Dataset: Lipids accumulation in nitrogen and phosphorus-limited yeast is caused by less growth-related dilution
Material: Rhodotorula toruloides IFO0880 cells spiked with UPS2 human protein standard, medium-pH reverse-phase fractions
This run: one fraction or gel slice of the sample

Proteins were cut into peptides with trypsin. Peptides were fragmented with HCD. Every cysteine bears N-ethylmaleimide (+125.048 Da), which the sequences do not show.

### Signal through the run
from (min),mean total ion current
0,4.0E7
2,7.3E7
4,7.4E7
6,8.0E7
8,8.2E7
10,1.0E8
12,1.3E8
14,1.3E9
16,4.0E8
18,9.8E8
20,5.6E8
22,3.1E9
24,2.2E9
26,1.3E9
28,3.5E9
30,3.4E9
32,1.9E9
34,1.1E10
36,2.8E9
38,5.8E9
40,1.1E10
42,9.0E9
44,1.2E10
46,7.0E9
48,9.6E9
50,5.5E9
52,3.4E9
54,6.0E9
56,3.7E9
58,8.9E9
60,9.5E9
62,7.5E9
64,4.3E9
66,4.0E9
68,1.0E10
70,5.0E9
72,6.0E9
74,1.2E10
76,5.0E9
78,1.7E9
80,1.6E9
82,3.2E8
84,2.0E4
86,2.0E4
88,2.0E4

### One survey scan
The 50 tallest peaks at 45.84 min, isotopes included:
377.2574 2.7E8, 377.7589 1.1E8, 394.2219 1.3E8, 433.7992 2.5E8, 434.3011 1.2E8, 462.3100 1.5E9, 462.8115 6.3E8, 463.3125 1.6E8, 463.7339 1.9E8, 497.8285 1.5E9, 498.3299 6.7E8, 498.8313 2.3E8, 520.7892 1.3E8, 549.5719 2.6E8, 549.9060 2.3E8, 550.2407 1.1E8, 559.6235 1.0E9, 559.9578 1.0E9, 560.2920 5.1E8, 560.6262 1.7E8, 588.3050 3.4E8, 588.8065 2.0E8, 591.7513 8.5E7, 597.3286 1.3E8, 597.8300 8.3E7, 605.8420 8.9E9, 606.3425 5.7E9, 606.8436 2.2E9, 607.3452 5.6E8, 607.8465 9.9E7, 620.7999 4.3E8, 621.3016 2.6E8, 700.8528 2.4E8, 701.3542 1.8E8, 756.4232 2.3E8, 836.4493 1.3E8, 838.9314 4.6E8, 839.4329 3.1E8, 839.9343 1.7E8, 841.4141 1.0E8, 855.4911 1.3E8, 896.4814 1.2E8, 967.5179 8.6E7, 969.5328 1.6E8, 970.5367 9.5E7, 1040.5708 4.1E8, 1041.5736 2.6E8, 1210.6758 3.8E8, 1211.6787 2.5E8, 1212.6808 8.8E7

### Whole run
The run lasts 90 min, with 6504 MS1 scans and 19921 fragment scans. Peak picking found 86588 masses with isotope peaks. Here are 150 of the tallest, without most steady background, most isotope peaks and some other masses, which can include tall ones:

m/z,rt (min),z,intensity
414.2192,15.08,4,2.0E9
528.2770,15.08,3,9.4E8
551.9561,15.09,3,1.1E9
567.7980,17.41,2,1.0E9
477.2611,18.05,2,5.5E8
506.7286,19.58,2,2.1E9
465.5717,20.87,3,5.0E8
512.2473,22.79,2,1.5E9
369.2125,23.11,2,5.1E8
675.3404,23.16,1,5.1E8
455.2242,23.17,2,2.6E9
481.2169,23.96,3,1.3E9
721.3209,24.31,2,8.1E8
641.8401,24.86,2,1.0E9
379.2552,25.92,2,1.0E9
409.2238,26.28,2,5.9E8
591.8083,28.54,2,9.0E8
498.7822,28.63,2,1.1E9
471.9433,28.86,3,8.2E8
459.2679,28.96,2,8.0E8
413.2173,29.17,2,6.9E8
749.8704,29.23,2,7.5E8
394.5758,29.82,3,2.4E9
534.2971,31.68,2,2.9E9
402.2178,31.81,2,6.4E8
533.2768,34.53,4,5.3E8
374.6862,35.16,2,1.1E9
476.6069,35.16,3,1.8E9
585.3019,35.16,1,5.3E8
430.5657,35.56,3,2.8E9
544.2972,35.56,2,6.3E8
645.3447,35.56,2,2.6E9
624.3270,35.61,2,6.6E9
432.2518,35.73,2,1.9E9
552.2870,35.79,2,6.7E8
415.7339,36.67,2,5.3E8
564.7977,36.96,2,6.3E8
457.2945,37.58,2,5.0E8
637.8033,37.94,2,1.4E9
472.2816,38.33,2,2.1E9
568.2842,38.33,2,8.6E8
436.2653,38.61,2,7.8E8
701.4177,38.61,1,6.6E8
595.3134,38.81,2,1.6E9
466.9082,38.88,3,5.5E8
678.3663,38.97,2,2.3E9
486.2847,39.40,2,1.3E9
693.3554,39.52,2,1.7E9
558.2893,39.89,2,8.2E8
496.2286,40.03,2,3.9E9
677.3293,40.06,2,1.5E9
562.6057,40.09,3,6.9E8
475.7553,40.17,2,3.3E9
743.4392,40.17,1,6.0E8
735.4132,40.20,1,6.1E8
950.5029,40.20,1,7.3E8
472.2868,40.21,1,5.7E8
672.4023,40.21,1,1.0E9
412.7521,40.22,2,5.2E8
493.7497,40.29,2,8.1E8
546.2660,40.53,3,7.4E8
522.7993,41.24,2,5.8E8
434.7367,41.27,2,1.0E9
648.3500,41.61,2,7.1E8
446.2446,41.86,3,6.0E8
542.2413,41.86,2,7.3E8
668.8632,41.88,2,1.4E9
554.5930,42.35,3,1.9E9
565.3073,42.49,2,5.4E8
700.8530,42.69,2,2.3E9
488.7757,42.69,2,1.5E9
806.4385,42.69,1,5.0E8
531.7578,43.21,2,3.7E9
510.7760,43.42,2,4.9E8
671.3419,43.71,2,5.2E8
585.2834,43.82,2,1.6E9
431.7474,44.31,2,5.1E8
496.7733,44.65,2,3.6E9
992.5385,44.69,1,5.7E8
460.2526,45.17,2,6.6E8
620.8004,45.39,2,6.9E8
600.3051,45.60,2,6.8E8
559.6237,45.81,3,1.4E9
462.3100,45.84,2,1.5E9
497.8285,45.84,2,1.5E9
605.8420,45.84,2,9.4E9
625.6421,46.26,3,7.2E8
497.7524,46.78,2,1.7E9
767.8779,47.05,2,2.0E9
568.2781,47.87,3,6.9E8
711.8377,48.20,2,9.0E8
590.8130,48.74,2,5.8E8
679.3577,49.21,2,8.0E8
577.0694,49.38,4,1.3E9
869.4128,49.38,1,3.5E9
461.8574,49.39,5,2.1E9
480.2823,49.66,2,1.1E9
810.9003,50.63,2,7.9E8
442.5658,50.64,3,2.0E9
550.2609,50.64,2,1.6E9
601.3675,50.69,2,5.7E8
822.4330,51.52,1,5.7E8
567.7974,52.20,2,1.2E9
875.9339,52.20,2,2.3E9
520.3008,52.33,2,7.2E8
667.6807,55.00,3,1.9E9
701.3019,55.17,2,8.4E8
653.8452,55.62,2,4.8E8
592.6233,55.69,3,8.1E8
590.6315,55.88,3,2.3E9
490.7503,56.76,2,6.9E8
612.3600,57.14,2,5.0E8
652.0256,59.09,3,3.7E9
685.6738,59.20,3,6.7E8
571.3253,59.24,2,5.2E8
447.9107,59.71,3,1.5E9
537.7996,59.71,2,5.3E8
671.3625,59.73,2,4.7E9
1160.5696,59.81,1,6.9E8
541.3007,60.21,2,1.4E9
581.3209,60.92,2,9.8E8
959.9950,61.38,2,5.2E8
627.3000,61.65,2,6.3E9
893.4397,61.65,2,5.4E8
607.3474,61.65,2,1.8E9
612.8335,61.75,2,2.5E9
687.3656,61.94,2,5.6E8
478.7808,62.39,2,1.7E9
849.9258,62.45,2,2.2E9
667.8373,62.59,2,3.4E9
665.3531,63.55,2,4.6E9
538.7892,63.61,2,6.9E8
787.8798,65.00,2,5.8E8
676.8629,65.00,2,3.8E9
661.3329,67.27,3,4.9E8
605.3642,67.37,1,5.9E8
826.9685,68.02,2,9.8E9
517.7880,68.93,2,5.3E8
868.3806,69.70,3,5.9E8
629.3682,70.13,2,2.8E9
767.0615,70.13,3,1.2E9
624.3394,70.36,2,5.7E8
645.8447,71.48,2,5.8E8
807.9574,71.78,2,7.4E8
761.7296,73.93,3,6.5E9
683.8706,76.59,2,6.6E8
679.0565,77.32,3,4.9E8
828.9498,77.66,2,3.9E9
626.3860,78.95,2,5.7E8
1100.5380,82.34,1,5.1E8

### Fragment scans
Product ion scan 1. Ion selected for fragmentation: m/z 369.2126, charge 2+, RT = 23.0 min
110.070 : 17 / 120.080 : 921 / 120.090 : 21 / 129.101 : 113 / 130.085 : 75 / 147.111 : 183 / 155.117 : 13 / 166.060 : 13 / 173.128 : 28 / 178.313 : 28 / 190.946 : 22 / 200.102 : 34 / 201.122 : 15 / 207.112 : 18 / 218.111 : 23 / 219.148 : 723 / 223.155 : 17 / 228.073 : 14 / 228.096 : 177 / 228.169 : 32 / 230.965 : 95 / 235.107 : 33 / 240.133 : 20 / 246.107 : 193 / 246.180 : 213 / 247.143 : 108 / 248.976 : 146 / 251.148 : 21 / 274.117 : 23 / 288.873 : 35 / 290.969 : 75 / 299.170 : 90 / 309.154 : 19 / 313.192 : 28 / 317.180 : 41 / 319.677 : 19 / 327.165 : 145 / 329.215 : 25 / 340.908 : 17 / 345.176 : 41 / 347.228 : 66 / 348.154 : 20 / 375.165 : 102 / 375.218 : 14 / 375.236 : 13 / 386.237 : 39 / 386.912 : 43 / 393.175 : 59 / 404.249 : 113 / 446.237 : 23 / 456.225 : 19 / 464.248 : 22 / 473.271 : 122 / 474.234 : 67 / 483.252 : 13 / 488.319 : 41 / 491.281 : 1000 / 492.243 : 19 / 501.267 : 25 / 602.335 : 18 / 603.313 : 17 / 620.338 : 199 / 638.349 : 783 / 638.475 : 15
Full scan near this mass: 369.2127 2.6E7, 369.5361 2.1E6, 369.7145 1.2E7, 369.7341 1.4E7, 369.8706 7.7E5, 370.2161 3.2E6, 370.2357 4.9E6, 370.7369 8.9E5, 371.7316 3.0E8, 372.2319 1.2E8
Best candidate: VFSGTVK
Estimated probability: 99%
Competing matches: none in contention
Protein: Elongation factor 2 (AAT19DRAFT_14093, A0A2T0AAN7)
Ions assigned:
491.281 y5+
120.080 immonium F
638.349 y6+
219.148 a2+
246.180 y2+
620.338 y6-H2O+
246.107 SGT internal
147.111 y1+
228.096 SGT-H2O internal
473.271 y5-H2O+
129.101 y1-H2O+
404.249 y4+
247.143 b2+
130.085 y1-NH3+
474.234 b5-H2O+
347.228 y3+
393.175 FSGT internal
345.176 SGTV internal
386.237 y4-H2O+
235.107 FS internal
228.169 y2-H2O+
173.128 TV-CO internal
329.215 y3-H2O+
464.248 a5+
319.677 y6++
492.243 b5+
207.112 FS-CO internal
201.122 TV internal

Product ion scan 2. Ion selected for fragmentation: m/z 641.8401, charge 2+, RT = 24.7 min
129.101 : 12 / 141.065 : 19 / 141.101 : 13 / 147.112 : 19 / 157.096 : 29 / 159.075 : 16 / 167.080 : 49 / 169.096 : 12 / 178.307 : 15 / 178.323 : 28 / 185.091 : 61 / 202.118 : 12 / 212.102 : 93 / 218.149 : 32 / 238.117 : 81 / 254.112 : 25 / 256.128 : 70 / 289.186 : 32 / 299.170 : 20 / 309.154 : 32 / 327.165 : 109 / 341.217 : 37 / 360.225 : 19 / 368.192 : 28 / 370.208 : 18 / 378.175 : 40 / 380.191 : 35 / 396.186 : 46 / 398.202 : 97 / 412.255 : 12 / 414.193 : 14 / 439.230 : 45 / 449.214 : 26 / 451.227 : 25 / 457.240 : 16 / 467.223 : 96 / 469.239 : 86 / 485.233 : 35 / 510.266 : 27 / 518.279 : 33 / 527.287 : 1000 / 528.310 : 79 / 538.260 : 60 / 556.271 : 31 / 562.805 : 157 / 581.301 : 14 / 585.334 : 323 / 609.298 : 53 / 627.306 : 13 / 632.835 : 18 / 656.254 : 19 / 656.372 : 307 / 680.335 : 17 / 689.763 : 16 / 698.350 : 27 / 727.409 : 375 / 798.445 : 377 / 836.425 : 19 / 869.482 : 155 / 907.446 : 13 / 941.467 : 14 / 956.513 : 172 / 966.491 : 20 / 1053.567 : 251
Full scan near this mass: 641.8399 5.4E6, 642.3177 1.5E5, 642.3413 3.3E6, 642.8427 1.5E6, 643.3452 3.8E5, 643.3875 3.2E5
Best candidate: ASAPSAAAAGPAAAAK
Estimated probability: 99%
Competing matches: none in contention
Protein: Acetyltransferase component of pyruvate dehydrogenase complex (RHTO0S_08e01816g, A0A061B0V2)
Ions assigned:
527.287 y13++
798.445 y10+
727.409 y9+
585.334 y7+
656.372 y8+
1053.567 y13+
956.513 y12+
562.805 y14++
869.482 y11+
327.165 b4+
398.202 PSAAA internal
467.223 b6-H2O+
212.102 b3-H2O+
469.239 PSAAAA internal
238.117 SAP-H2O internal
528.310 y6+
256.128 SAP internal
185.091 PS internal
538.260 b7-H2O+
609.298 b8-H2O+
167.080 PS-H2O internal
396.186 b5-H2O+
485.233 b6+
518.279 y13-H2O++
309.154 b4-H2O+
289.186 y3+
218.149 y2+
556.271 b7+
157.096 PS-CO internal
698.350 b9+
299.170 a4+
360.225 y4+
147.112 y1+
141.065 b2-H2O+
632.835 precursor-H2O++
680.335 b9-H2O+
457.240 a6+
159.075 b2+
414.193 b5+
627.306 b8+
141.101 AP-CO internal
169.096 AP internal
129.101 y1-H2O+
202.118 a3+

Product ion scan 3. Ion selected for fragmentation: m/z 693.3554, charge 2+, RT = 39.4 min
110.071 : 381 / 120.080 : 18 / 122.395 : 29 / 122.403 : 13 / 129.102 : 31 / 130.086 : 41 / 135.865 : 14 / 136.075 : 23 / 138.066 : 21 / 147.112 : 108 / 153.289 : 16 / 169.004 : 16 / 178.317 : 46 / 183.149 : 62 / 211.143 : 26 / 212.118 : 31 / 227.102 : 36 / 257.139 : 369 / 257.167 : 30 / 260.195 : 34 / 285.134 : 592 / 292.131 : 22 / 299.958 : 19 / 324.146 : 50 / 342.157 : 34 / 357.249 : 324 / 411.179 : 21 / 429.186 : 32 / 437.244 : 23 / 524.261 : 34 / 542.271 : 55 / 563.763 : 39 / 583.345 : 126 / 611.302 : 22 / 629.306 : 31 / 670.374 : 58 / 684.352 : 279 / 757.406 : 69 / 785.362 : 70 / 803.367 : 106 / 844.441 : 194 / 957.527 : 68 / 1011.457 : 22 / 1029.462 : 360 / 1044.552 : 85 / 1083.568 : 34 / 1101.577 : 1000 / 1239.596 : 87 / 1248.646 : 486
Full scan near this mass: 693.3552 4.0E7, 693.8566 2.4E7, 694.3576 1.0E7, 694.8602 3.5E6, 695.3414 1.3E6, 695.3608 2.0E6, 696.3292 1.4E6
Best candidate: HFGSLSSSPEPIK
Estimated probability: 99%
Competing matches: none in contention
Protein: mitochondrial processing peptidase (FGENESH: predicted gene_11.13, A0A0K3CR23)
Ions assigned:
1101.577 y11+
285.134 b2+
1248.646 y12+
110.071 immonium H
257.139 a2+
1029.462 b10+
357.249 y3+
684.352 precursor-H2O++
844.441 y8+
583.345 y5+
147.112 y1+
803.367 b8+
1239.596 b12+
1044.552 y10+
785.362 b8-H2O+
757.406 y7+
957.527 y9+
183.149 PI-CO internal
670.374 y6+
542.271 b5+
324.146 b3-H2O+
130.086 y1-NH3+
563.763 b11++
227.102 PE internal
260.195 y2+
1083.568 y11-H2O+
524.261 b5-H2O+
342.157 b3+
429.186 b4+
129.102 y1-H2O+
629.306 b6+
211.143 PI internal
1011.457 b10-H2O+
292.131 FGS internal
411.179 b4-H2O+
120.080 immonium F

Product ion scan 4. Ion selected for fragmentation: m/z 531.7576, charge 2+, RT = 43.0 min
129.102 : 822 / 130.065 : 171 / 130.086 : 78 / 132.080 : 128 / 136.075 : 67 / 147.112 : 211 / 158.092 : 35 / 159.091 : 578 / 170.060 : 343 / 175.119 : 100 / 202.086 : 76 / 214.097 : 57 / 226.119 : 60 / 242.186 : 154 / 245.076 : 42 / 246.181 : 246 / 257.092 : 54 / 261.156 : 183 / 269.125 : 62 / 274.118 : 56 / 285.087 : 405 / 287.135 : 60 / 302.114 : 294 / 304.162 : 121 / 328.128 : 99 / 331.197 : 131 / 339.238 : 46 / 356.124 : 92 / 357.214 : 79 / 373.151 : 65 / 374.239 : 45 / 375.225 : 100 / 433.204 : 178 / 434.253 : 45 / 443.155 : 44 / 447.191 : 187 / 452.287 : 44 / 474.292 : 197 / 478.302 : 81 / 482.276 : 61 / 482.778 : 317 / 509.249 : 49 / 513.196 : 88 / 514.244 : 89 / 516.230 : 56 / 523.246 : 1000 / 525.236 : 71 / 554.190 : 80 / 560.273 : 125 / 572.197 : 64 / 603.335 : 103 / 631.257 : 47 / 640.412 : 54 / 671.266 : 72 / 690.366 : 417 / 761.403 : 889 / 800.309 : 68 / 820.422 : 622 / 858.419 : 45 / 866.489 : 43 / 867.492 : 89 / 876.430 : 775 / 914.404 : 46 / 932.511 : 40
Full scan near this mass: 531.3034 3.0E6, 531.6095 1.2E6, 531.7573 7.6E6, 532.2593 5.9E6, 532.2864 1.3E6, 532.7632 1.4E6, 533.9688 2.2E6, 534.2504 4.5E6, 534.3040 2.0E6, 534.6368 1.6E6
Best candidate: WDASEVEVK
Estimated probability: 99%
Competing matches: none in contention
Protein: 40S ribosomal protein s5 (Rt10032_c05g2268, A0A511KD00)
Ions assigned:
523.246 precursor-NH3++
761.403 y7+
129.102 y1-H2O+
876.430 y8+
159.091 immonium W
690.366 y6+
302.114 b2+
246.181 y2+
147.112 y1+
474.292 y4+
603.335 y5+
375.225 y3+
357.214 y3-H2O+
130.086 y1-NH3+
373.151 b3+
274.118 a2+
858.419 y8-H2O+

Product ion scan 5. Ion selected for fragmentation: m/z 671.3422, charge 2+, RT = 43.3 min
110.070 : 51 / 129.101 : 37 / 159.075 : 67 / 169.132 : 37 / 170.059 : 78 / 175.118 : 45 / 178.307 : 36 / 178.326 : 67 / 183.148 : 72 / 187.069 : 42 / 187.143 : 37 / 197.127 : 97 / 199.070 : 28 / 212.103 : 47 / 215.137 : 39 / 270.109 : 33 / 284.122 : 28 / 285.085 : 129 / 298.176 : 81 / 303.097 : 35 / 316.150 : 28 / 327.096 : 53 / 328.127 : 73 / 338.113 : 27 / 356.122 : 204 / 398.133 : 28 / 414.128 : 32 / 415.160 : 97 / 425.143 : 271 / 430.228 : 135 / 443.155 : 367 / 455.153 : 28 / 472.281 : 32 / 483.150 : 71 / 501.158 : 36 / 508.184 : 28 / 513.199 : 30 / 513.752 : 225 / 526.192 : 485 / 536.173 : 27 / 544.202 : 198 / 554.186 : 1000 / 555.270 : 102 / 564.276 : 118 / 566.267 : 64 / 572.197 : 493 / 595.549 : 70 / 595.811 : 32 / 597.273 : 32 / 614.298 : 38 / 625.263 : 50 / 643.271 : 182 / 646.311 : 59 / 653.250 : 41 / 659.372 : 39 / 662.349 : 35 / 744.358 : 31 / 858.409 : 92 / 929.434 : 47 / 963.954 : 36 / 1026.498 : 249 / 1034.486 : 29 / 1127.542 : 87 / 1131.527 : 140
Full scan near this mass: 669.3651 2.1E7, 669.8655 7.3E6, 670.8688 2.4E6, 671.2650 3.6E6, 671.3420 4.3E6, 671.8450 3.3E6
Best candidate: ITTPANWQPGEK
Estimated probability: 99%
Competing matches: none in contention
Protein: RHTO0S05e06348g1_1 (RHTO0S_05e06348g, A0A061AZ67)
Ions assigned:
1026.498 y9+
513.752 y9++
430.228 y4+
564.276 y10++
555.270 y10-H2O++
197.127 b2-H2O+
858.409 y7+
1127.542 y10+
298.176 b3-H2O+
929.434 y8+
215.137 b2+
187.143 a2+
129.101 y1-H2O+
597.273 PANWQ internal
744.358 y6+
284.122 PGE internal
316.150 y3-NH3+

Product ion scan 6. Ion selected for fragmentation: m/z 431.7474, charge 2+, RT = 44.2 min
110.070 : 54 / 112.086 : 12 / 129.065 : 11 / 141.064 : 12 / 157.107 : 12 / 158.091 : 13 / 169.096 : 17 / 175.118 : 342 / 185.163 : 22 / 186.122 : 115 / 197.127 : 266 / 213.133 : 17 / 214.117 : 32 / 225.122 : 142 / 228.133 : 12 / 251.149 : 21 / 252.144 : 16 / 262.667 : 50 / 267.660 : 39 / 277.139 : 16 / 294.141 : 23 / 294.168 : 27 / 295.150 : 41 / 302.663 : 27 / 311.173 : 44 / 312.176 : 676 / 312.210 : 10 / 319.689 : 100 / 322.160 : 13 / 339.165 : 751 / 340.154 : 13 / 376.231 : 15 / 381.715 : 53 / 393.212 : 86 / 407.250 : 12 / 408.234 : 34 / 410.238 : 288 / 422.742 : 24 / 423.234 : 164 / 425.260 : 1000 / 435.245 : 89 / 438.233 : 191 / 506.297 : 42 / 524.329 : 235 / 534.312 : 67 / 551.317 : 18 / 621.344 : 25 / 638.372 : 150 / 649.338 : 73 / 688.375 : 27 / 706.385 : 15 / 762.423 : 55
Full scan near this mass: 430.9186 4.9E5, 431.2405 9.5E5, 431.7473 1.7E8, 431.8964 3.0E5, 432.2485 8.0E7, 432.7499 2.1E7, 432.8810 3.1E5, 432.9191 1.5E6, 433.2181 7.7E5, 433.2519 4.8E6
Best candidate: (-17.03)-QLNVIHR
Estimated probability: 99%
Competing matches: none in contention
Protein: Ribosomal protein L15 (Rt10032_c01g0088, A0A511K6U7)
Ions assigned:
425.260 y3+
339.165 b3+
312.176 y2+
175.118 y1+
410.238 a4+
197.127 a2+
524.329 y4+
438.233 b4+
423.234 precursor-NH3++
638.372 y5+
225.122 b2+
186.122 NV-CO internal
319.689 y5++
110.070 immonium H
262.667 y4++
311.173 a3+
295.150 y2-NH3+
408.234 y3-NH3+
214.117 NV internal
294.168 y2-H2O+
688.375 b6+
621.344 y5-NH3+
422.742 precursor-H2O++
251.149 IH internal
551.317 b5+
376.231 y6++
158.091 y1-NH3+
157.107 y1-H2O+
228.133 LN internal
112.086 immonium R-NH3
407.250 y3-H2O+

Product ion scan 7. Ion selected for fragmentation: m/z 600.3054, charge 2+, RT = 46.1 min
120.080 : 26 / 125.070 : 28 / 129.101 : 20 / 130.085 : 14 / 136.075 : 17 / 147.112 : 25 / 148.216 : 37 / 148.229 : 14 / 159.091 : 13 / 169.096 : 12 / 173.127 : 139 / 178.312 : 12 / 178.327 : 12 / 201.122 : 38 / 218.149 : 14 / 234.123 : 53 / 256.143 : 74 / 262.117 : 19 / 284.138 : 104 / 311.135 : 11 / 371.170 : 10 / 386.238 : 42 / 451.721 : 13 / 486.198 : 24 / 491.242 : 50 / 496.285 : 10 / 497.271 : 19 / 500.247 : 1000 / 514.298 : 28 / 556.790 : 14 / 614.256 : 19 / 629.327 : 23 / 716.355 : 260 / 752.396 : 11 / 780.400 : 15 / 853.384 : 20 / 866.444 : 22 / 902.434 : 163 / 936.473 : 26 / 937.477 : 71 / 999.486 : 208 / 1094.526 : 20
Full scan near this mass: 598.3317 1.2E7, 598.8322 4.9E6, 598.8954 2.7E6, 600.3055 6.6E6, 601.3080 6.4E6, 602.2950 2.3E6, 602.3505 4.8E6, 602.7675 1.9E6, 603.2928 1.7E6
Best candidate: SLPWSDQPAAK
Estimated probability: 99%
Competing matches: none in contention
Protein: RHTO0S01e17216g1_1 (RHTO0S_01e17216g, A0A061AF75)
Ions assigned:
500.247 y9++
716.355 y7+
999.486 y9+
902.434 y8+
173.127 a2+
284.138 PW internal
256.143 PW-CO internal
491.242 y9-H2O++
386.238 y4+
201.122 b2+
514.298 y5+
147.112 y1+
486.198 PWSD internal
629.327 y6+
129.101 y1-H2O+
497.271 y5-NH3+
614.256 PWSDQ internal
556.790 y10++
218.149 y2+
130.085 y1-NH3+
159.091 immonium W
451.721 y8++
169.096 PA internal
371.170 PWS internal

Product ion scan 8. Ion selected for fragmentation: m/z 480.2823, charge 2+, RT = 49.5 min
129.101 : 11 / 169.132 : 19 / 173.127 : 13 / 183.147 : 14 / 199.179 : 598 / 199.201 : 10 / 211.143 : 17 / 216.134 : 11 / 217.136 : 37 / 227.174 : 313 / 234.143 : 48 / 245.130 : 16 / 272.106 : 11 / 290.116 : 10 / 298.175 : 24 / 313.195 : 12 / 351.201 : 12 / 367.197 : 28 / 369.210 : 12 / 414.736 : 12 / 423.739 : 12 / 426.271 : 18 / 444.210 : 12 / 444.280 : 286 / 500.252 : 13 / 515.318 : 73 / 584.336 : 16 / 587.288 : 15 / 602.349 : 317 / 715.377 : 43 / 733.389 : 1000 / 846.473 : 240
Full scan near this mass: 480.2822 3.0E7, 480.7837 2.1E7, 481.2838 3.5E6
Best candidate: ILMSAPLSK
Estimated probability: 99%
Competing matches: none in contention
Protein: Glycosyltransferase family 90 protein (Rt10032_c09g3965, A0A511KHV0)
Ions assigned:
733.389 y7+
199.179 a2+
602.349 y6+
227.174 b2+
444.280 y4+
846.473 y8+
515.318 y5+
234.143 y2+
715.377 y7-H2O+
217.136 LM-CO internal
367.197 y7++
298.175 PLS internal
426.271 y4-H2O+
211.143 PL internal
584.336 y6-H2O+
245.130 LM internal
183.147 PL-CO internal
369.210 SAPL internal
423.739 y8++
414.736 y8-H2O++
216.134 y2-H2O+
129.101 y1-H2O+
272.106 MSA-H2O internal
290.116 MSA internal

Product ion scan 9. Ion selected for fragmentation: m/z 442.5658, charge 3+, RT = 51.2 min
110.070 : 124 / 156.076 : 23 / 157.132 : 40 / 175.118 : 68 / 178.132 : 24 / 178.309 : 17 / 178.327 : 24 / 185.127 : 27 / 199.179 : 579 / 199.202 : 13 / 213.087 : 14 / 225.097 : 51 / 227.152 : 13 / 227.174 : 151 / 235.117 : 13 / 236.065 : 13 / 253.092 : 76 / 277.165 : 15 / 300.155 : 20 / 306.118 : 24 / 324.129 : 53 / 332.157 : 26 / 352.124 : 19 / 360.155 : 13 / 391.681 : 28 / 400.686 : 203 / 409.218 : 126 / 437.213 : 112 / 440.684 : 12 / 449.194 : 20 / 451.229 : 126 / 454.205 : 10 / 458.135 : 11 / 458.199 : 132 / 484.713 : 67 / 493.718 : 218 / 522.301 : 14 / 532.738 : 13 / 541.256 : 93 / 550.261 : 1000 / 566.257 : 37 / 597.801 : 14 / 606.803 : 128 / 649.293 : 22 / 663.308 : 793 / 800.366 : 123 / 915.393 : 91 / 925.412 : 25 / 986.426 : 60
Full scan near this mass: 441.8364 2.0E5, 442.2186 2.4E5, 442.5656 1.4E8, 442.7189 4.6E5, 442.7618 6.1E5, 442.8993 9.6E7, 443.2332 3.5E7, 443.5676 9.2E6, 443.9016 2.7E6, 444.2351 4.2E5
Best candidate: LILADHPDFER
Estimated probability: 99%
Competing matches: none in contention
Protein: Large ribosomal subunit protein uL10 (FGENESH: predicted gene_2.252, A0A0K3C9A2)
Ions assigned:
550.261 y9++
663.308 y5+
199.179 a2+
493.718 y8++
400.686 y6++
227.174 b2+
458.199 y7++
606.803 y10++
451.229 y3+
110.070 immonium H
800.366 y6+
437.213 LADH internal
541.256 y9-H2O++
915.393 y7+
253.092 DH internal
175.118 y1+
484.713 y8-H2O++
986.426 y8+
324.129 ADH internal
225.097 DH-CO internal
157.132 LA-CO internal
566.257 y4+
391.681 y6-H2O++
185.127 LA internal
332.157 y5++
449.194 y7-H2O++
300.155 LAD internal
597.801 y10-H2O++
213.087 PD internal
235.117 HP internal
360.155 PDF internal

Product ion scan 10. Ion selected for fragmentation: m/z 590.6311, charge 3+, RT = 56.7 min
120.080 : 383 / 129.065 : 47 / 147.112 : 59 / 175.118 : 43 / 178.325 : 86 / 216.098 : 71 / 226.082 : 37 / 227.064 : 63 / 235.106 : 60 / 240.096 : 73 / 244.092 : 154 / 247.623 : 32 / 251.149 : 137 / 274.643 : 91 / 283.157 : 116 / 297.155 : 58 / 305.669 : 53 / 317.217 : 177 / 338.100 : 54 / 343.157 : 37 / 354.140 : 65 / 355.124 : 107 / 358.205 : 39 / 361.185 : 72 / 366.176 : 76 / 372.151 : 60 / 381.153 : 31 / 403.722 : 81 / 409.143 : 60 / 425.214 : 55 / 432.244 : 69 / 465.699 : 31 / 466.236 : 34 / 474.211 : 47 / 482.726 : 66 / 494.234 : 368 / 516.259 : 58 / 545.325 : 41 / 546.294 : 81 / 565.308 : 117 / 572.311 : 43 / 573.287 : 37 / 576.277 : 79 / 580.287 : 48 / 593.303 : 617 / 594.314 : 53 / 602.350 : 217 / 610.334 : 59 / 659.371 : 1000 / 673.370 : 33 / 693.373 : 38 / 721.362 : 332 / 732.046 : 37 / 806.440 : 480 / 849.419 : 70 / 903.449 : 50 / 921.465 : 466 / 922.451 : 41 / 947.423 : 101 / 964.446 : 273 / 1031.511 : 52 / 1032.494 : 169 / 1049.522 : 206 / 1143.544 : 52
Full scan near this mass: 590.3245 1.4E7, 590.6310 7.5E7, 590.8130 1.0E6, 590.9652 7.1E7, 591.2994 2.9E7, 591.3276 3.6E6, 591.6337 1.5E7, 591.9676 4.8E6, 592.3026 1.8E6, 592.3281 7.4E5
Best candidate: LHDQVQQDFGGLDGLK
Estimated probability: 99%
Competing matches: none in contention
Protein: Superoxide dismutase (AAT19DRAFT_15909, A0A2T0A5F0)
Ions assigned:
659.371 y7+
593.303 b5+
806.440 y8+
921.465 y9+
120.080 immonium F
494.234 b4+
721.362 b6+
964.446 b8+
602.350 y6+
1049.522 y10+
317.217 y3+
1032.494 y10-NH3+
244.092 DQ internal
251.149 b2+
565.308 a5+
947.423 b8-NH3+
403.722 y8++
576.277 b5-NH3+
366.176 b3+
361.185 b6++
216.098 DQ-CO internal
849.419 b7+
432.244 y4+
482.726 b8++
372.151 QQD internal
147.112 y1+
516.259 y10-H2O++
297.155 b5++
425.214 b7++
1031.511 y10-H2O+
903.449 y9-H2O+
580.287 y11-H2O++
474.211 b8-NH3++
545.325 y5+
466.236 a4+
247.623 b4++
381.153 HDQ internal

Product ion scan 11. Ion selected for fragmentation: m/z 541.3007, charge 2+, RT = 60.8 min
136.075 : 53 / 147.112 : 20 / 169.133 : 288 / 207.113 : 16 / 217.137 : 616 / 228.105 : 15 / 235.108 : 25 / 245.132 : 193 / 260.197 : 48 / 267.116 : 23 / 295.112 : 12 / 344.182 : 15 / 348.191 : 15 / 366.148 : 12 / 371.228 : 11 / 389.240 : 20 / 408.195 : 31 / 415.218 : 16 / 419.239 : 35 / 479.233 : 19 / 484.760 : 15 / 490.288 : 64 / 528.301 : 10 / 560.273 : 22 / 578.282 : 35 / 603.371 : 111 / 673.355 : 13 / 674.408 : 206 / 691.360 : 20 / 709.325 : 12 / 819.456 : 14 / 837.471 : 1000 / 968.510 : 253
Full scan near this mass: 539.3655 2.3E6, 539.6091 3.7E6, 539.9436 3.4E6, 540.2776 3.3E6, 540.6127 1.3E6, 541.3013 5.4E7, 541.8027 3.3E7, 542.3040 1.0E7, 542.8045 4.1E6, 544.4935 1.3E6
Best candidate: IMYALTEIK
Estimated probability: 99%
Competing matches: none in contention
Protein: 40S ribosomal protein s18 (FGENESH: predicted gene_2.380, A0A061AEQ7)
Ions assigned:
837.471 y7+
217.137 a2+
968.510 y8+
674.408 y6+
245.132 b2+
603.371 y5+
490.288 y4+
136.075 immonium Y
260.197 y2+
419.239 y7++
408.195 b3+
235.108 YA internal
267.116 MY-CO internal
147.112 y1+
389.240 y3+
479.233 b4+
207.113 YA-CO internal
415.218 ALTE internal
348.191 YAL internal
484.760 y8++
344.182 LTE internal
819.456 y7-H2O+
366.148 MYA internal
295.112 MY internal
371.228 y3-H2O+

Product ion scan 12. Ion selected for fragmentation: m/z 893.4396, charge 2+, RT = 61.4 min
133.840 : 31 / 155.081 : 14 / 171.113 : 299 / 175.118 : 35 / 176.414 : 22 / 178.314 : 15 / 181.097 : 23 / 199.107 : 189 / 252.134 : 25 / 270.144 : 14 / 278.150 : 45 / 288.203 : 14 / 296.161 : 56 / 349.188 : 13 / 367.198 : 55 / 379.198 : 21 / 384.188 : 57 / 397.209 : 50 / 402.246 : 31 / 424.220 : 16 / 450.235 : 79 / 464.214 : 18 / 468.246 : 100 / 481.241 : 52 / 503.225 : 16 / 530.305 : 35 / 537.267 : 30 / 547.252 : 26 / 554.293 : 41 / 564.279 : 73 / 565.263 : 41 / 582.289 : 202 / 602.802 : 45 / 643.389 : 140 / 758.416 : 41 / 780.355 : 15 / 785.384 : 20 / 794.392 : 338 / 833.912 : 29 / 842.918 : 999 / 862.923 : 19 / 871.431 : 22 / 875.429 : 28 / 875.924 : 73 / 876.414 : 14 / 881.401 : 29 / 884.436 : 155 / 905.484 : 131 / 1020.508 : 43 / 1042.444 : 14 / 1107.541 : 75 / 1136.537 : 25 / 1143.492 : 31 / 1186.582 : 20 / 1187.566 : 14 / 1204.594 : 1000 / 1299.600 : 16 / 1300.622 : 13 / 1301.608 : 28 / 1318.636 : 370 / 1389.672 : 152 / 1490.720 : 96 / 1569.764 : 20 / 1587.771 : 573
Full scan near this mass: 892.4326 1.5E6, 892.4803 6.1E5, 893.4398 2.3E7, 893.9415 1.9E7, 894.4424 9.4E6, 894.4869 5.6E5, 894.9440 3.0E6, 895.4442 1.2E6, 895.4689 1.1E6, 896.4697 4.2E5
Best candidate: TPPTANPSDFDLQNIR
Estimated probability: 99%
Competing matches: none in contention
Protein: Cytosine deaminase (FGENESH: predicted gene_6.73, A0A0K3CFL8)
Ions assigned:
1204.594 y10+
842.918 y15++
1587.771 y14+
1318.636 y11+
794.392 y14++
171.113 a2+
582.289 b6+
199.107 b2+
884.436 precursor-H2O++
1389.672 y12+
643.389 y5+
905.484 y7+
468.246 b5+
1490.720 y13+
450.235 b5-H2O+
1107.541 y9+
564.279 b6-H2O+
384.188 PTAN internal
296.161 b3+
367.198 PPTA internal
481.241 PPTAN internal
397.209 b4+
602.802 y10++
278.150 b3-H2O+
1020.508 y8+
758.416 y6+
554.293 a6+
565.263 b6-NH3+
530.305 y4+
175.118 y1+
1143.492 b11+
402.246 y3+
833.912 y15-H2O++
881.401 b9+
1301.608 y11-NH3+
252.134 PTA-H2O internal
181.097 b2-H2O+
379.198 b4-H2O+
1186.582 y10-H2O+
785.384 y14-H2O++
1569.764 y14-H2O+
288.203 y2+
270.144 PTA internal
1187.566 y10-NH3+
1300.622 y11-H2O+

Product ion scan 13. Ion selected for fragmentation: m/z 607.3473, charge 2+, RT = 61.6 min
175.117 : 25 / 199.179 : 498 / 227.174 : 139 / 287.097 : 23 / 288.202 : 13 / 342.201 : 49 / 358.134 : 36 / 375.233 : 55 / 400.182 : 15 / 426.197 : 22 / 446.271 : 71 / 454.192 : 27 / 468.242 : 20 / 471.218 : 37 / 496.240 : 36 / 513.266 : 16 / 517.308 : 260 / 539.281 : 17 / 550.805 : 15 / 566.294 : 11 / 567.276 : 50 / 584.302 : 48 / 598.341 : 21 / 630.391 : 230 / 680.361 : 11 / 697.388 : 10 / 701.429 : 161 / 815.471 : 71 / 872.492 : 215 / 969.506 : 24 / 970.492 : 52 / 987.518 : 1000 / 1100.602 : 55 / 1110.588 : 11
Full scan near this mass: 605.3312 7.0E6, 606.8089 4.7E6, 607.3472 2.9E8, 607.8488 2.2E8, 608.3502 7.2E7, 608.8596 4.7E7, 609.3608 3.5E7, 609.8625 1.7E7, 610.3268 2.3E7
Best candidate: LIDGNAIAASLR
Estimated probability: 99%
Competing matches: none in contention
Protein: BY PROTMAP: gi|342320486|gb|EGU12426.1| C-1-tetrahydrofolate synthase [Rhodotorula glutinis ATCC 204091] (FGENESH: predicted gene_7.245, A0A0K3CE32)
Ions assigned:
987.518 y10+
199.179 a2+
517.308 y5+
630.391 y6+
872.492 y9+
701.429 y7+
227.174 b2+
446.271 y4+
815.471 y8+
375.233 y3+
1100.602 y11+
970.492 y10-NH3+
567.276 b6-NH3+
342.201 b3+
584.302 b6+
358.134 DGNA internal
496.240 b5-NH3+
175.117 y1+
969.506 y10-H2O+
287.097 DGN internal
598.341 precursor-H2O++
513.266 b5+
400.182 IDGN internal
550.805 y11++
288.202 y2+
566.294 b6-H2O+
680.361 b7-NH3+
697.388 b7+

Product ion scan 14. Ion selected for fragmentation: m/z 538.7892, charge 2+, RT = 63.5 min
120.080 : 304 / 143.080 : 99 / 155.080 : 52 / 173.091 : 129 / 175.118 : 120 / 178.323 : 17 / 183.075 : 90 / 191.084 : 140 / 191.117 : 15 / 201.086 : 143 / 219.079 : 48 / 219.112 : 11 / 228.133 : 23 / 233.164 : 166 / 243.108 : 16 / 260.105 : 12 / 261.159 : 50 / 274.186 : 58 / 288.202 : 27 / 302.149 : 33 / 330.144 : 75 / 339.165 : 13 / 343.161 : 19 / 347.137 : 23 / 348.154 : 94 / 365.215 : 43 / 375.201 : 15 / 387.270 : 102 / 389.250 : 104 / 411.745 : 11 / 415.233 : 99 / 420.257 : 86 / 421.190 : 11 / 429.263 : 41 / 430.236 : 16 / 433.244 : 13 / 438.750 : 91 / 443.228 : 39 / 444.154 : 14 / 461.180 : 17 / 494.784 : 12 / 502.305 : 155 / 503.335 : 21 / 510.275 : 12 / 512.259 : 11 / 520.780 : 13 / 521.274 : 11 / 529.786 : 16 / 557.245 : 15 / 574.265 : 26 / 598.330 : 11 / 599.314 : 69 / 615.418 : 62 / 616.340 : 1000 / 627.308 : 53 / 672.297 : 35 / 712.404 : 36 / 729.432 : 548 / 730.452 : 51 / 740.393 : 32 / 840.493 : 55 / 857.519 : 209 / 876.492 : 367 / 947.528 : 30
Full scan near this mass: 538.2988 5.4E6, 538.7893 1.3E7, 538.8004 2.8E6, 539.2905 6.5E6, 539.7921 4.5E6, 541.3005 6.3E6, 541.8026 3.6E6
Best candidate: EAFINDLVR
Estimated probability: 99%
Competing matches: none in contention
Protein: RHTO0S09e06502g1_1 (RHTO0S_09e06502g, A0A061BCB1)
Ions assigned:
616.340 y5+
876.492 y7+
120.080 immonium F
233.164 FI-CO internal
201.086 b2+
173.091 a2+
175.118 y1+
387.270 y3+
348.154 b3+
438.750 y7++
183.075 b2-H2O+
330.144 b3-H2O+
599.314 y5-NH3+
274.186 y2+
261.159 FI internal
365.215 y6++
443.228 b4-H2O+
712.404 y6-NH3+
672.297 b6-H2O+
947.528 y8+
228.133 IN internal
343.161 IND internal
529.786 precursor-H2O++
430.236 y7-NH3++
375.201 FIN internal
191.117 AF-CO internal
598.330 y5-H2O+
219.112 AF internal

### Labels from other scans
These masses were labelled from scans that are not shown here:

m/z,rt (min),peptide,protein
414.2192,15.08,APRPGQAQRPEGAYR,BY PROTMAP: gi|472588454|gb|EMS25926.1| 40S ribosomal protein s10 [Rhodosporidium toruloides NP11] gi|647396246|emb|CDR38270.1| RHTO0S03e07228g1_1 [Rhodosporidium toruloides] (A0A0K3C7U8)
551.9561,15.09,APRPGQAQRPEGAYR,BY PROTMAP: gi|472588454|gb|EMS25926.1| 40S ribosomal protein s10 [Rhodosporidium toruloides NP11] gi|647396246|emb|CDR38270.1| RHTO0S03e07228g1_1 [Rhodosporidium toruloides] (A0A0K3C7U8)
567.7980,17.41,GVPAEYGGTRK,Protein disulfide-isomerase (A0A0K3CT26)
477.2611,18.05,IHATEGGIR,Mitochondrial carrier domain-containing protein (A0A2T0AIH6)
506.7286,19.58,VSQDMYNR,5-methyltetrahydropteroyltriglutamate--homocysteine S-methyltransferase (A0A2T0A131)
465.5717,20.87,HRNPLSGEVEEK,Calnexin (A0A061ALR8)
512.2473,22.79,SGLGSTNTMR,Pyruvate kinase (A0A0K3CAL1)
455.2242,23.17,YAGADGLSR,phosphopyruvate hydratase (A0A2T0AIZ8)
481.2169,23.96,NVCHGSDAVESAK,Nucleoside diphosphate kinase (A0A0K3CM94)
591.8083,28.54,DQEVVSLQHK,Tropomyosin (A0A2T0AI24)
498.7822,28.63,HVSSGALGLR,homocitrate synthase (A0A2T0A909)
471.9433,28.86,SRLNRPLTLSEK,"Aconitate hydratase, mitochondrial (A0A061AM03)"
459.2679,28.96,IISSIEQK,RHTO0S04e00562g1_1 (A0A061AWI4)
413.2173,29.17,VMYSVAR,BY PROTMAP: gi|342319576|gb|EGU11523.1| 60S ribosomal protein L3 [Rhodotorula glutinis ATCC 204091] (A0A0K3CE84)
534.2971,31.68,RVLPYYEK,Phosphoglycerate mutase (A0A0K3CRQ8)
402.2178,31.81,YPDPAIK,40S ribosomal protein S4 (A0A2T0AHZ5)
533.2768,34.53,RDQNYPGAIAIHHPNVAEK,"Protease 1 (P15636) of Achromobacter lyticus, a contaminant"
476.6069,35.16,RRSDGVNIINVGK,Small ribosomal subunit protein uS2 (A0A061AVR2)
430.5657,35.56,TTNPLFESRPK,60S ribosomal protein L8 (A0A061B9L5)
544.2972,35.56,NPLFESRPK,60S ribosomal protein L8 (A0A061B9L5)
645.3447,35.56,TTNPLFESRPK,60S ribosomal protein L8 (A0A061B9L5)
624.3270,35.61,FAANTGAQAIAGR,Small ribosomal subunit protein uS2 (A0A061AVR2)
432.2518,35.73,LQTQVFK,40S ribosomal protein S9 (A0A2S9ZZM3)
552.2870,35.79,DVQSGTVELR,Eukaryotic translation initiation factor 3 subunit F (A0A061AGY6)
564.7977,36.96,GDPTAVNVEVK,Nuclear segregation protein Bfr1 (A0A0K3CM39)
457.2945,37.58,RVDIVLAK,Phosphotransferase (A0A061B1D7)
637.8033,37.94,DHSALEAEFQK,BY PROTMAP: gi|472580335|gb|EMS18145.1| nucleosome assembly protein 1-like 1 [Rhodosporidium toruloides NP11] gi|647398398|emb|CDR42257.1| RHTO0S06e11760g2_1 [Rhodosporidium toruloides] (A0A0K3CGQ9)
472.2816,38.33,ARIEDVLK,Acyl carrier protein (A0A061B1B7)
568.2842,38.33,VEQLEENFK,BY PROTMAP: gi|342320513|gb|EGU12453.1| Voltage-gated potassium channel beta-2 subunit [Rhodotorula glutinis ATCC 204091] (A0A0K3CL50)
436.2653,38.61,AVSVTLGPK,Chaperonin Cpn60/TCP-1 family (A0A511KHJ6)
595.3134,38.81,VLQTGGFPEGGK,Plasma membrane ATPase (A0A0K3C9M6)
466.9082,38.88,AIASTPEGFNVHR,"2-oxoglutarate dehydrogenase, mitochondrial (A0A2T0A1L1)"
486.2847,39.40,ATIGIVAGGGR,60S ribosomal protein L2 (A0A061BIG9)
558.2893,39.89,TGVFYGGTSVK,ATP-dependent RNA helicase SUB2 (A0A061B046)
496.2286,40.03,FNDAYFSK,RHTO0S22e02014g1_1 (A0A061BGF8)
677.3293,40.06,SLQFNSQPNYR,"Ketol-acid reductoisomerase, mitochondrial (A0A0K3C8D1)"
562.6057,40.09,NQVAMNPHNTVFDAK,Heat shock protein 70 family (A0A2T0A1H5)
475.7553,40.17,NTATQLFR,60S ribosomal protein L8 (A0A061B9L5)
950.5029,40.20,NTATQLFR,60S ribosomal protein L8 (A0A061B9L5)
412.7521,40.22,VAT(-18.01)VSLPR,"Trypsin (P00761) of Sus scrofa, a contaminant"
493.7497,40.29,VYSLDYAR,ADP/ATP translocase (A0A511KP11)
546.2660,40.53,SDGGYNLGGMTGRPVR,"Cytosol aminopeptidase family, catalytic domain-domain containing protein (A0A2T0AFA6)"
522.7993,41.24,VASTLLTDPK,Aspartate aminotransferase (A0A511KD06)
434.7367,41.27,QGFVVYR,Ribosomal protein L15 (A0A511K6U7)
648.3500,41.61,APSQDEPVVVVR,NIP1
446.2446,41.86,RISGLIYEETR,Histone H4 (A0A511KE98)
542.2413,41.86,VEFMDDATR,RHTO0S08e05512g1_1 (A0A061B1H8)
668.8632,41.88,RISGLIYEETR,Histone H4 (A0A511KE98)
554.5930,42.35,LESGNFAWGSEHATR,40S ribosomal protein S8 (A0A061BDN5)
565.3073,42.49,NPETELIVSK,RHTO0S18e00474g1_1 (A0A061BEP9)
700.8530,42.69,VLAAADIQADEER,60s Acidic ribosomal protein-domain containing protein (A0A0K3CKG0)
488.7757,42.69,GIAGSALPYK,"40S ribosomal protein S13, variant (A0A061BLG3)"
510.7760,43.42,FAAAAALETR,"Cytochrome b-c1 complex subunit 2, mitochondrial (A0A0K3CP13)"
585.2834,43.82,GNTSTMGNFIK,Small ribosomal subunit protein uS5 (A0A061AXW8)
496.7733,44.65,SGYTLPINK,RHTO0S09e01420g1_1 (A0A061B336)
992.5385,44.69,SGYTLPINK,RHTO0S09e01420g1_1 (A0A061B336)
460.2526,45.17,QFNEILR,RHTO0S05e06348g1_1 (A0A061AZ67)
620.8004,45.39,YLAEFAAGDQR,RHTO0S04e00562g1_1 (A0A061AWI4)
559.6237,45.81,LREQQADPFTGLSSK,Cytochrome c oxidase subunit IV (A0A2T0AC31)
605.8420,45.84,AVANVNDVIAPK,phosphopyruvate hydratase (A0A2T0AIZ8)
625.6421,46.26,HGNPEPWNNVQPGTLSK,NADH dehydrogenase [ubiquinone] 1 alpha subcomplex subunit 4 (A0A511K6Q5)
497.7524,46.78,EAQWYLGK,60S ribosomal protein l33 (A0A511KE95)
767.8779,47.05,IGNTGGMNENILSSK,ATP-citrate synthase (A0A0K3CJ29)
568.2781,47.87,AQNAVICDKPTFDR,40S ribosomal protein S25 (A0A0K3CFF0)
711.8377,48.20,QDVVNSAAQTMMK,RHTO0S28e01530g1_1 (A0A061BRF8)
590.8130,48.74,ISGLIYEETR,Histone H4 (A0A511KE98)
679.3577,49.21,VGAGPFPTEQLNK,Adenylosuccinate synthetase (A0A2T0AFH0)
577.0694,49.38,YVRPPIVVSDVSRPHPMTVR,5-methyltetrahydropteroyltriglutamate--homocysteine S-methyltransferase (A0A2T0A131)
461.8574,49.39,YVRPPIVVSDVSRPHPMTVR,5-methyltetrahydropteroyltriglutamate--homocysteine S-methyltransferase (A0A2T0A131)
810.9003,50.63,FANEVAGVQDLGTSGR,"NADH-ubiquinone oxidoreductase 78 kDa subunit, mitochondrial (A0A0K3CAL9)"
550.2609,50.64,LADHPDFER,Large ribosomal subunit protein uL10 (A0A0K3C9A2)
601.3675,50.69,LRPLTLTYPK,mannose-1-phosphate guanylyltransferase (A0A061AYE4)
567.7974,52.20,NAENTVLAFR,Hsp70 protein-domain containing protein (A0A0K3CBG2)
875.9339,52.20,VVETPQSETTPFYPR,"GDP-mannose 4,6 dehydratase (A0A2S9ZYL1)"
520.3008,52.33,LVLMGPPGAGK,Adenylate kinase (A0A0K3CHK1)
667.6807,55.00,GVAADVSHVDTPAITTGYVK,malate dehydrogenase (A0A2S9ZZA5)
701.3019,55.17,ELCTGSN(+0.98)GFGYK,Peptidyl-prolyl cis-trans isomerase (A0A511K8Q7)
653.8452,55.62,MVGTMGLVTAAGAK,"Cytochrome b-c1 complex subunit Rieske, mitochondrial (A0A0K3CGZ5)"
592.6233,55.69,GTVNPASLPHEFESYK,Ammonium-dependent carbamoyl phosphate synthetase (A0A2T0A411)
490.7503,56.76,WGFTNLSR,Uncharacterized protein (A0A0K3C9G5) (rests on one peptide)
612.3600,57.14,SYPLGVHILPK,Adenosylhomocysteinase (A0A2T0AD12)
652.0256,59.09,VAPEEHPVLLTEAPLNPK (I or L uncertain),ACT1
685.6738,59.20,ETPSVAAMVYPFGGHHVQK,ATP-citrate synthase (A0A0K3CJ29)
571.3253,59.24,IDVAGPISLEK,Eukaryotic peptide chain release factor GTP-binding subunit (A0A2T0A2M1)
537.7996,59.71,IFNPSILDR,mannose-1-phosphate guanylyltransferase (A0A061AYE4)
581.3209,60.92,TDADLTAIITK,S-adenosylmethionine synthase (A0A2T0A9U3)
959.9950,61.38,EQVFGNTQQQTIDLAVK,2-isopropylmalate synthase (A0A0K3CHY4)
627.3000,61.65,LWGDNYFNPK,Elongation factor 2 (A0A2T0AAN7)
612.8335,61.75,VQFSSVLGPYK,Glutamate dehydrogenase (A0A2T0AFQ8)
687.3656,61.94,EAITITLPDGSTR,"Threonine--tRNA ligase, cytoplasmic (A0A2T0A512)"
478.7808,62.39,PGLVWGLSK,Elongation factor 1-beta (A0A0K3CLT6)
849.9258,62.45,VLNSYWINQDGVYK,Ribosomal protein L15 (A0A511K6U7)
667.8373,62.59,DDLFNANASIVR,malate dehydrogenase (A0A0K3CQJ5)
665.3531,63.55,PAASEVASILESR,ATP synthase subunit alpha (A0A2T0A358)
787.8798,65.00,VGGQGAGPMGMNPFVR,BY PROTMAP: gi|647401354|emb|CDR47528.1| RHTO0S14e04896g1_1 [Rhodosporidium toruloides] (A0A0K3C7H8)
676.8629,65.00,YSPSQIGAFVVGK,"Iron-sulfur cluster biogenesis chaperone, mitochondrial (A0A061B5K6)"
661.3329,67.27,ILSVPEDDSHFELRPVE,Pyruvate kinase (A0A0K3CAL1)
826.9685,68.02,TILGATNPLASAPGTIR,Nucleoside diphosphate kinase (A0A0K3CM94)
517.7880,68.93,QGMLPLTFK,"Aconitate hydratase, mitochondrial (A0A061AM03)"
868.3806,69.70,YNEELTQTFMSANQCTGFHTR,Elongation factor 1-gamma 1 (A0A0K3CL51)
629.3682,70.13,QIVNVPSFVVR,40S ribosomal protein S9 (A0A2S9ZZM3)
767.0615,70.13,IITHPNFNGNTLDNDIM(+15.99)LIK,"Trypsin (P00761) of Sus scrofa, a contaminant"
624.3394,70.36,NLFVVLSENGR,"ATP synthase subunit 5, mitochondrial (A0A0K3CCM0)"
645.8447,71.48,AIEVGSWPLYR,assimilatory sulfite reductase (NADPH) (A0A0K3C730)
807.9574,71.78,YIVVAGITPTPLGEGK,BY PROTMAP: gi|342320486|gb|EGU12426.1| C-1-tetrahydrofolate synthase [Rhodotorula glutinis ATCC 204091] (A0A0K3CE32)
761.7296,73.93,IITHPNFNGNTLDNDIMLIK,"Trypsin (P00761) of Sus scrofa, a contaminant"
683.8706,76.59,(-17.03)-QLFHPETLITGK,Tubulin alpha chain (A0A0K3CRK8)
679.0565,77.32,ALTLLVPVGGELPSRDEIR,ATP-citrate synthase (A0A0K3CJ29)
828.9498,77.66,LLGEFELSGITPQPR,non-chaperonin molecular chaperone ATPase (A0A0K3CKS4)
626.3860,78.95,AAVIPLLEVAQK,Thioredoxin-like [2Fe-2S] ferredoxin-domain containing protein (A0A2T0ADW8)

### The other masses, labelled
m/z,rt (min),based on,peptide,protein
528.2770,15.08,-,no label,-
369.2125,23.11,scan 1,VFSGTVK,Elongation factor 2 (A0A2T0AAN7)
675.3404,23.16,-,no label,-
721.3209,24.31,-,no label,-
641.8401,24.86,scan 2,ASAPSAAAAGPAAAAK,Acetyltransferase component of pyruvate dehydrogenase complex (A0A061B0V2)
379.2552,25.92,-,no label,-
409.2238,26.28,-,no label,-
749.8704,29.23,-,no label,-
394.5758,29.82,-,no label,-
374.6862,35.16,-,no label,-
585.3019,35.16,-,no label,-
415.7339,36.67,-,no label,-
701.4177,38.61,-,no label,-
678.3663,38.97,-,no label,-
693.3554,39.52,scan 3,HFGSLSSSPEPIK,mitochondrial processing peptidase (A0A0K3CR23)
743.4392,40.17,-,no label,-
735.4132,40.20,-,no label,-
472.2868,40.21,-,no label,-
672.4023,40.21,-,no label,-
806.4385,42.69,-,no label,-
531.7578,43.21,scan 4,WDASEVEVK,40S ribosomal protein s5 (A0A511KD00)
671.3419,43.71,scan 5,ITTPANWQPGEK,RHTO0S05e06348g1_1 (A0A061AZ67)
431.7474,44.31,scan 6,(-17.03)-QLNVIHR,Ribosomal protein L15 (A0A511K6U7)
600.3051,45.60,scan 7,SLPWSDQPAAK,RHTO0S01e17216g1_1 (A0A061AF75)
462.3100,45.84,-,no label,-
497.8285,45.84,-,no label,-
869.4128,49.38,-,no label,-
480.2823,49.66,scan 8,ILMSAPLSK,Glycosyltransferase family 90 protein (A0A511KHV0)
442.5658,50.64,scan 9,LILADHPDFER,Large ribosomal subunit protein uL10 (A0A0K3C9A2)
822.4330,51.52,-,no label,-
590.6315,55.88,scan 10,LHDQVQQDFGGLDGLK,Superoxide dismutase (A0A2T0A5F0)
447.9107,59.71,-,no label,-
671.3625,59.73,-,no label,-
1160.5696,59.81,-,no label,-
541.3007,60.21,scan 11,IMYALTEIK,40S ribosomal protein s18 (A0A061AEQ7)
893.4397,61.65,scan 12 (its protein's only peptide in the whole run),TPPTANPSDFDLQNIR,Cytosine deaminase (A0A0K3CFL8) (rests on one peptide)
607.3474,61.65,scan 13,LIDGNAIAASLR,BY PROTMAP: gi|342320486|gb|EGU12426.1| C-1-tetrahydrofolate synthase [Rhodotorula glutinis ATCC 204091] (A0A0K3CE32)
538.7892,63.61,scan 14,EAFINDLVR,RHTO0S09e06502g1_1 (A0A061BCB1)
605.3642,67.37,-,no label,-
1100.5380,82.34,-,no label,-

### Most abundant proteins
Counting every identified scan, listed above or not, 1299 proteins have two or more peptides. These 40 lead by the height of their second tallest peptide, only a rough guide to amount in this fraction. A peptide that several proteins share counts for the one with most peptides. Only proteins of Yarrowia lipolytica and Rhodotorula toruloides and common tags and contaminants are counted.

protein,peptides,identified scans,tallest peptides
"60S ribosomal protein L8 (RHTO0S_09e06436g, A0A061B9L5)",8,21,3.3E9 2.8E9 6.3E8
"phosphopyruvate hydratase (AAT19DRAFT_9037, A0A2T0AIZ8)",16,37,9.4E9 2.6E9 1.3E8
"Trypsin (P00761, Sus scrofa), a common contaminant",11,58,6.5E9 2.2E9 1.9E8
"5-methyltetrahydropteroyltriglutamate--homocysteine S-methyltransferase (AAT19DRAFT_9825, A0A2T0A131)",36,110,2.1E9 2.1E9 2.9E8
"40S ribosomal protein S9 (AAT19DRAFT_10737, A0A2S9ZZM3)",7,14,2.8E9 1.9E9 1.3E9
"Small ribosomal subunit protein uS2 (FGENESH: predicted gene_3.346, A0A061AVR2)",5,34,6.6E9 1.8E9 4.2E7
"Large ribosomal subunit protein uL10 (FGENESH: predicted gene_2.252, A0A0K3C9A2)",12,38,2.0E9 1.6E9 4.4E8
"Nucleoside diphosphate kinase (FGENESH: predicted gene_7.522, A0A0K3CM94)",10,32,9.8E9 1.3E9 1.3E8
"Ribosomal protein L15 (Rt10032_c01g0088, A0A511K6U7)",4,18,2.2E9 1.0E9 5.1E8
"BY PROTMAP: gi|342320486|gb|EGU12426.1| C-1-tetrahydrofolate synthase [Rhodotorula glutinis ATCC 204091] (FGENESH: predicted gene_7.245, A0A0K3CE32)",10,20,1.8E9 7.4E8 2.4E8
"RHTO0S04e00562g1_1 (RHTO0S_04e00562g, A0A061AWI4)",5,20,8.0E8 6.9E8 6.7E7
"ATP-citrate synthase (FGENESH: predicted gene_11.31, A0A0K3CJ29)",26,65,2.0E9 6.7E8 4.9E8
"Histone H4 (Rt10032_c06g2727, A0A511KE98)",6,29,1.4E9 5.8E8 5.7E7
"Aconitate hydratase, mitochondrial (RHTO0S_03e11430g, A0A061AM03)",14,25,8.2E8 5.3E8 3.6E8
"mannose-1-phosphate guanylyltransferase (FGENESH: predicted gene_6.417, A0A061AYE4)",8,16,5.7E8 5.3E8 1.2E7
"RHTO0S05e06348g1_1 (RHTO0S_05e06348g, A0A061AZ67)",5,7,6.6E8 5.2E8 3.1E7
"Elongation factor 2 (AAT19DRAFT_14093, A0A2T0AAN7)",28,51,6.3E9 5.1E8 3.4E8
"Pyruvate kinase (FGENESH: predicted gene_3.225, A0A0K3CAL1)",10,44,1.5E9 4.9E8 1.5E8
"Aspartate aminotransferase (Rt10032_c05g2275, A0A511KD06)",5,9,5.8E8 4.3E8 1.6E7
"Eukaryotic peptide chain release factor GTP-binding subunit (AAT19DRAFT_9598, A0A2T0A2M1)",6,7,5.2E8 4.3E8 3.8E6
"Protease 1 (P15636, Achromobacter lyticus), a common contaminant",27,46,5.3E8 4.2E8 1.0E8
"Mitochondrial carrier domain-containing protein (AAT19DRAFT_8889, A0A2T0AIH6)",8,17,5.5E8 4.2E8 2.7E7
"non-chaperonin molecular chaperone ATPase (FGENESH: predicted gene_9.267, A0A0K3CKS4)",17,50,3.9E9 4.0E8 1.7E8
"Superoxide dismutase (AAT19DRAFT_15909, A0A2T0A5F0)",12,37,2.3E9 3.9E8 3.4E8
"malate dehydrogenase (FGENESH: predicted gene_15.109, A0A0K3CQJ5)",10,28,3.4E9 3.9E8 2.3E7
"2-oxoglutarate dehydrogenase, mitochondrial (AAT19DRAFT_10007, A0A2T0A1L1)",11,14,5.5E8 3.6E8 3.0E8
"Cytochrome c oxidase subunit IV (AAT19DRAFT_13628, A0A2T0AC31)",8,14,1.4E9 3.6E8 7.3E7
"Eukaryotic translation initiation factor 3 subunit L (FGENESH: predicted gene_7.194, A0A0K3CG87)",5,7,4.7E8 3.6E8 3.3E6
"Protein disulfide-isomerase (FGENESH: predicted gene_13.52, A0A0K3CT26)",6,9,1.0E9 3.5E8 2.7E7
"Ketol-acid reductoisomerase, mitochondrial (FGENESH: predicted gene_1.723, A0A0K3C8D1)",8,12,1.5E9 3.3E8 4.6E7
"leucine--tRNA ligase (FGENESH: predicted gene_12.68, A0A0K3CMW6)",12,20,3.5E8 3.2E8 2.7E8
"ATP synthase subunit 5, mitochondrial (FGENESH: predicted gene_3.592, A0A0K3CCM0)",3,9,5.7E8 3.2E8 9.6E6
"Nucleolar protein 58 (FGENESH: predicted gene_1.768, A0A0K3C8G5)",6,15,3.2E8 3.1E8 7.3E7
"Elongation factor 3 (RHTO0S_07e00760g, A0A061AZA9)",13,22,3.7E8 3.0E8 1.9E7
"Aminoimidazole ribonucleotide synthetase (FGENESH: predicted gene_5.449, A0A0K3CDP7)",14,19,3.2E8 3.0E8 1.5E8
"Actin (ACT1, A0A061B6H5)",10,32,3.7E9 2.9E8 1.9E8
"Ammonium-dependent carbamoyl phosphate synthetase (AAT19DRAFT_16681, A0A2T0A411)",22,36,8.1E8 2.8E8 2.1E8
"RHTO0S09e01420g1_1 (RHTO0S_09e01420g, A0A061B336)",16,24,3.6E9 2.8E8 1.5E8
"Clu domain-containing protein (FGENESH: predicted gene_2.689, A0A0K3C7H3)",10,16,3.3E8 2.6E8 2.5E7
"Eukaryotic translation initiation factor 3 subunit C (NIP1, A0A2T0AEI7)",6,6,7.1E8 2.6E8 4.1E6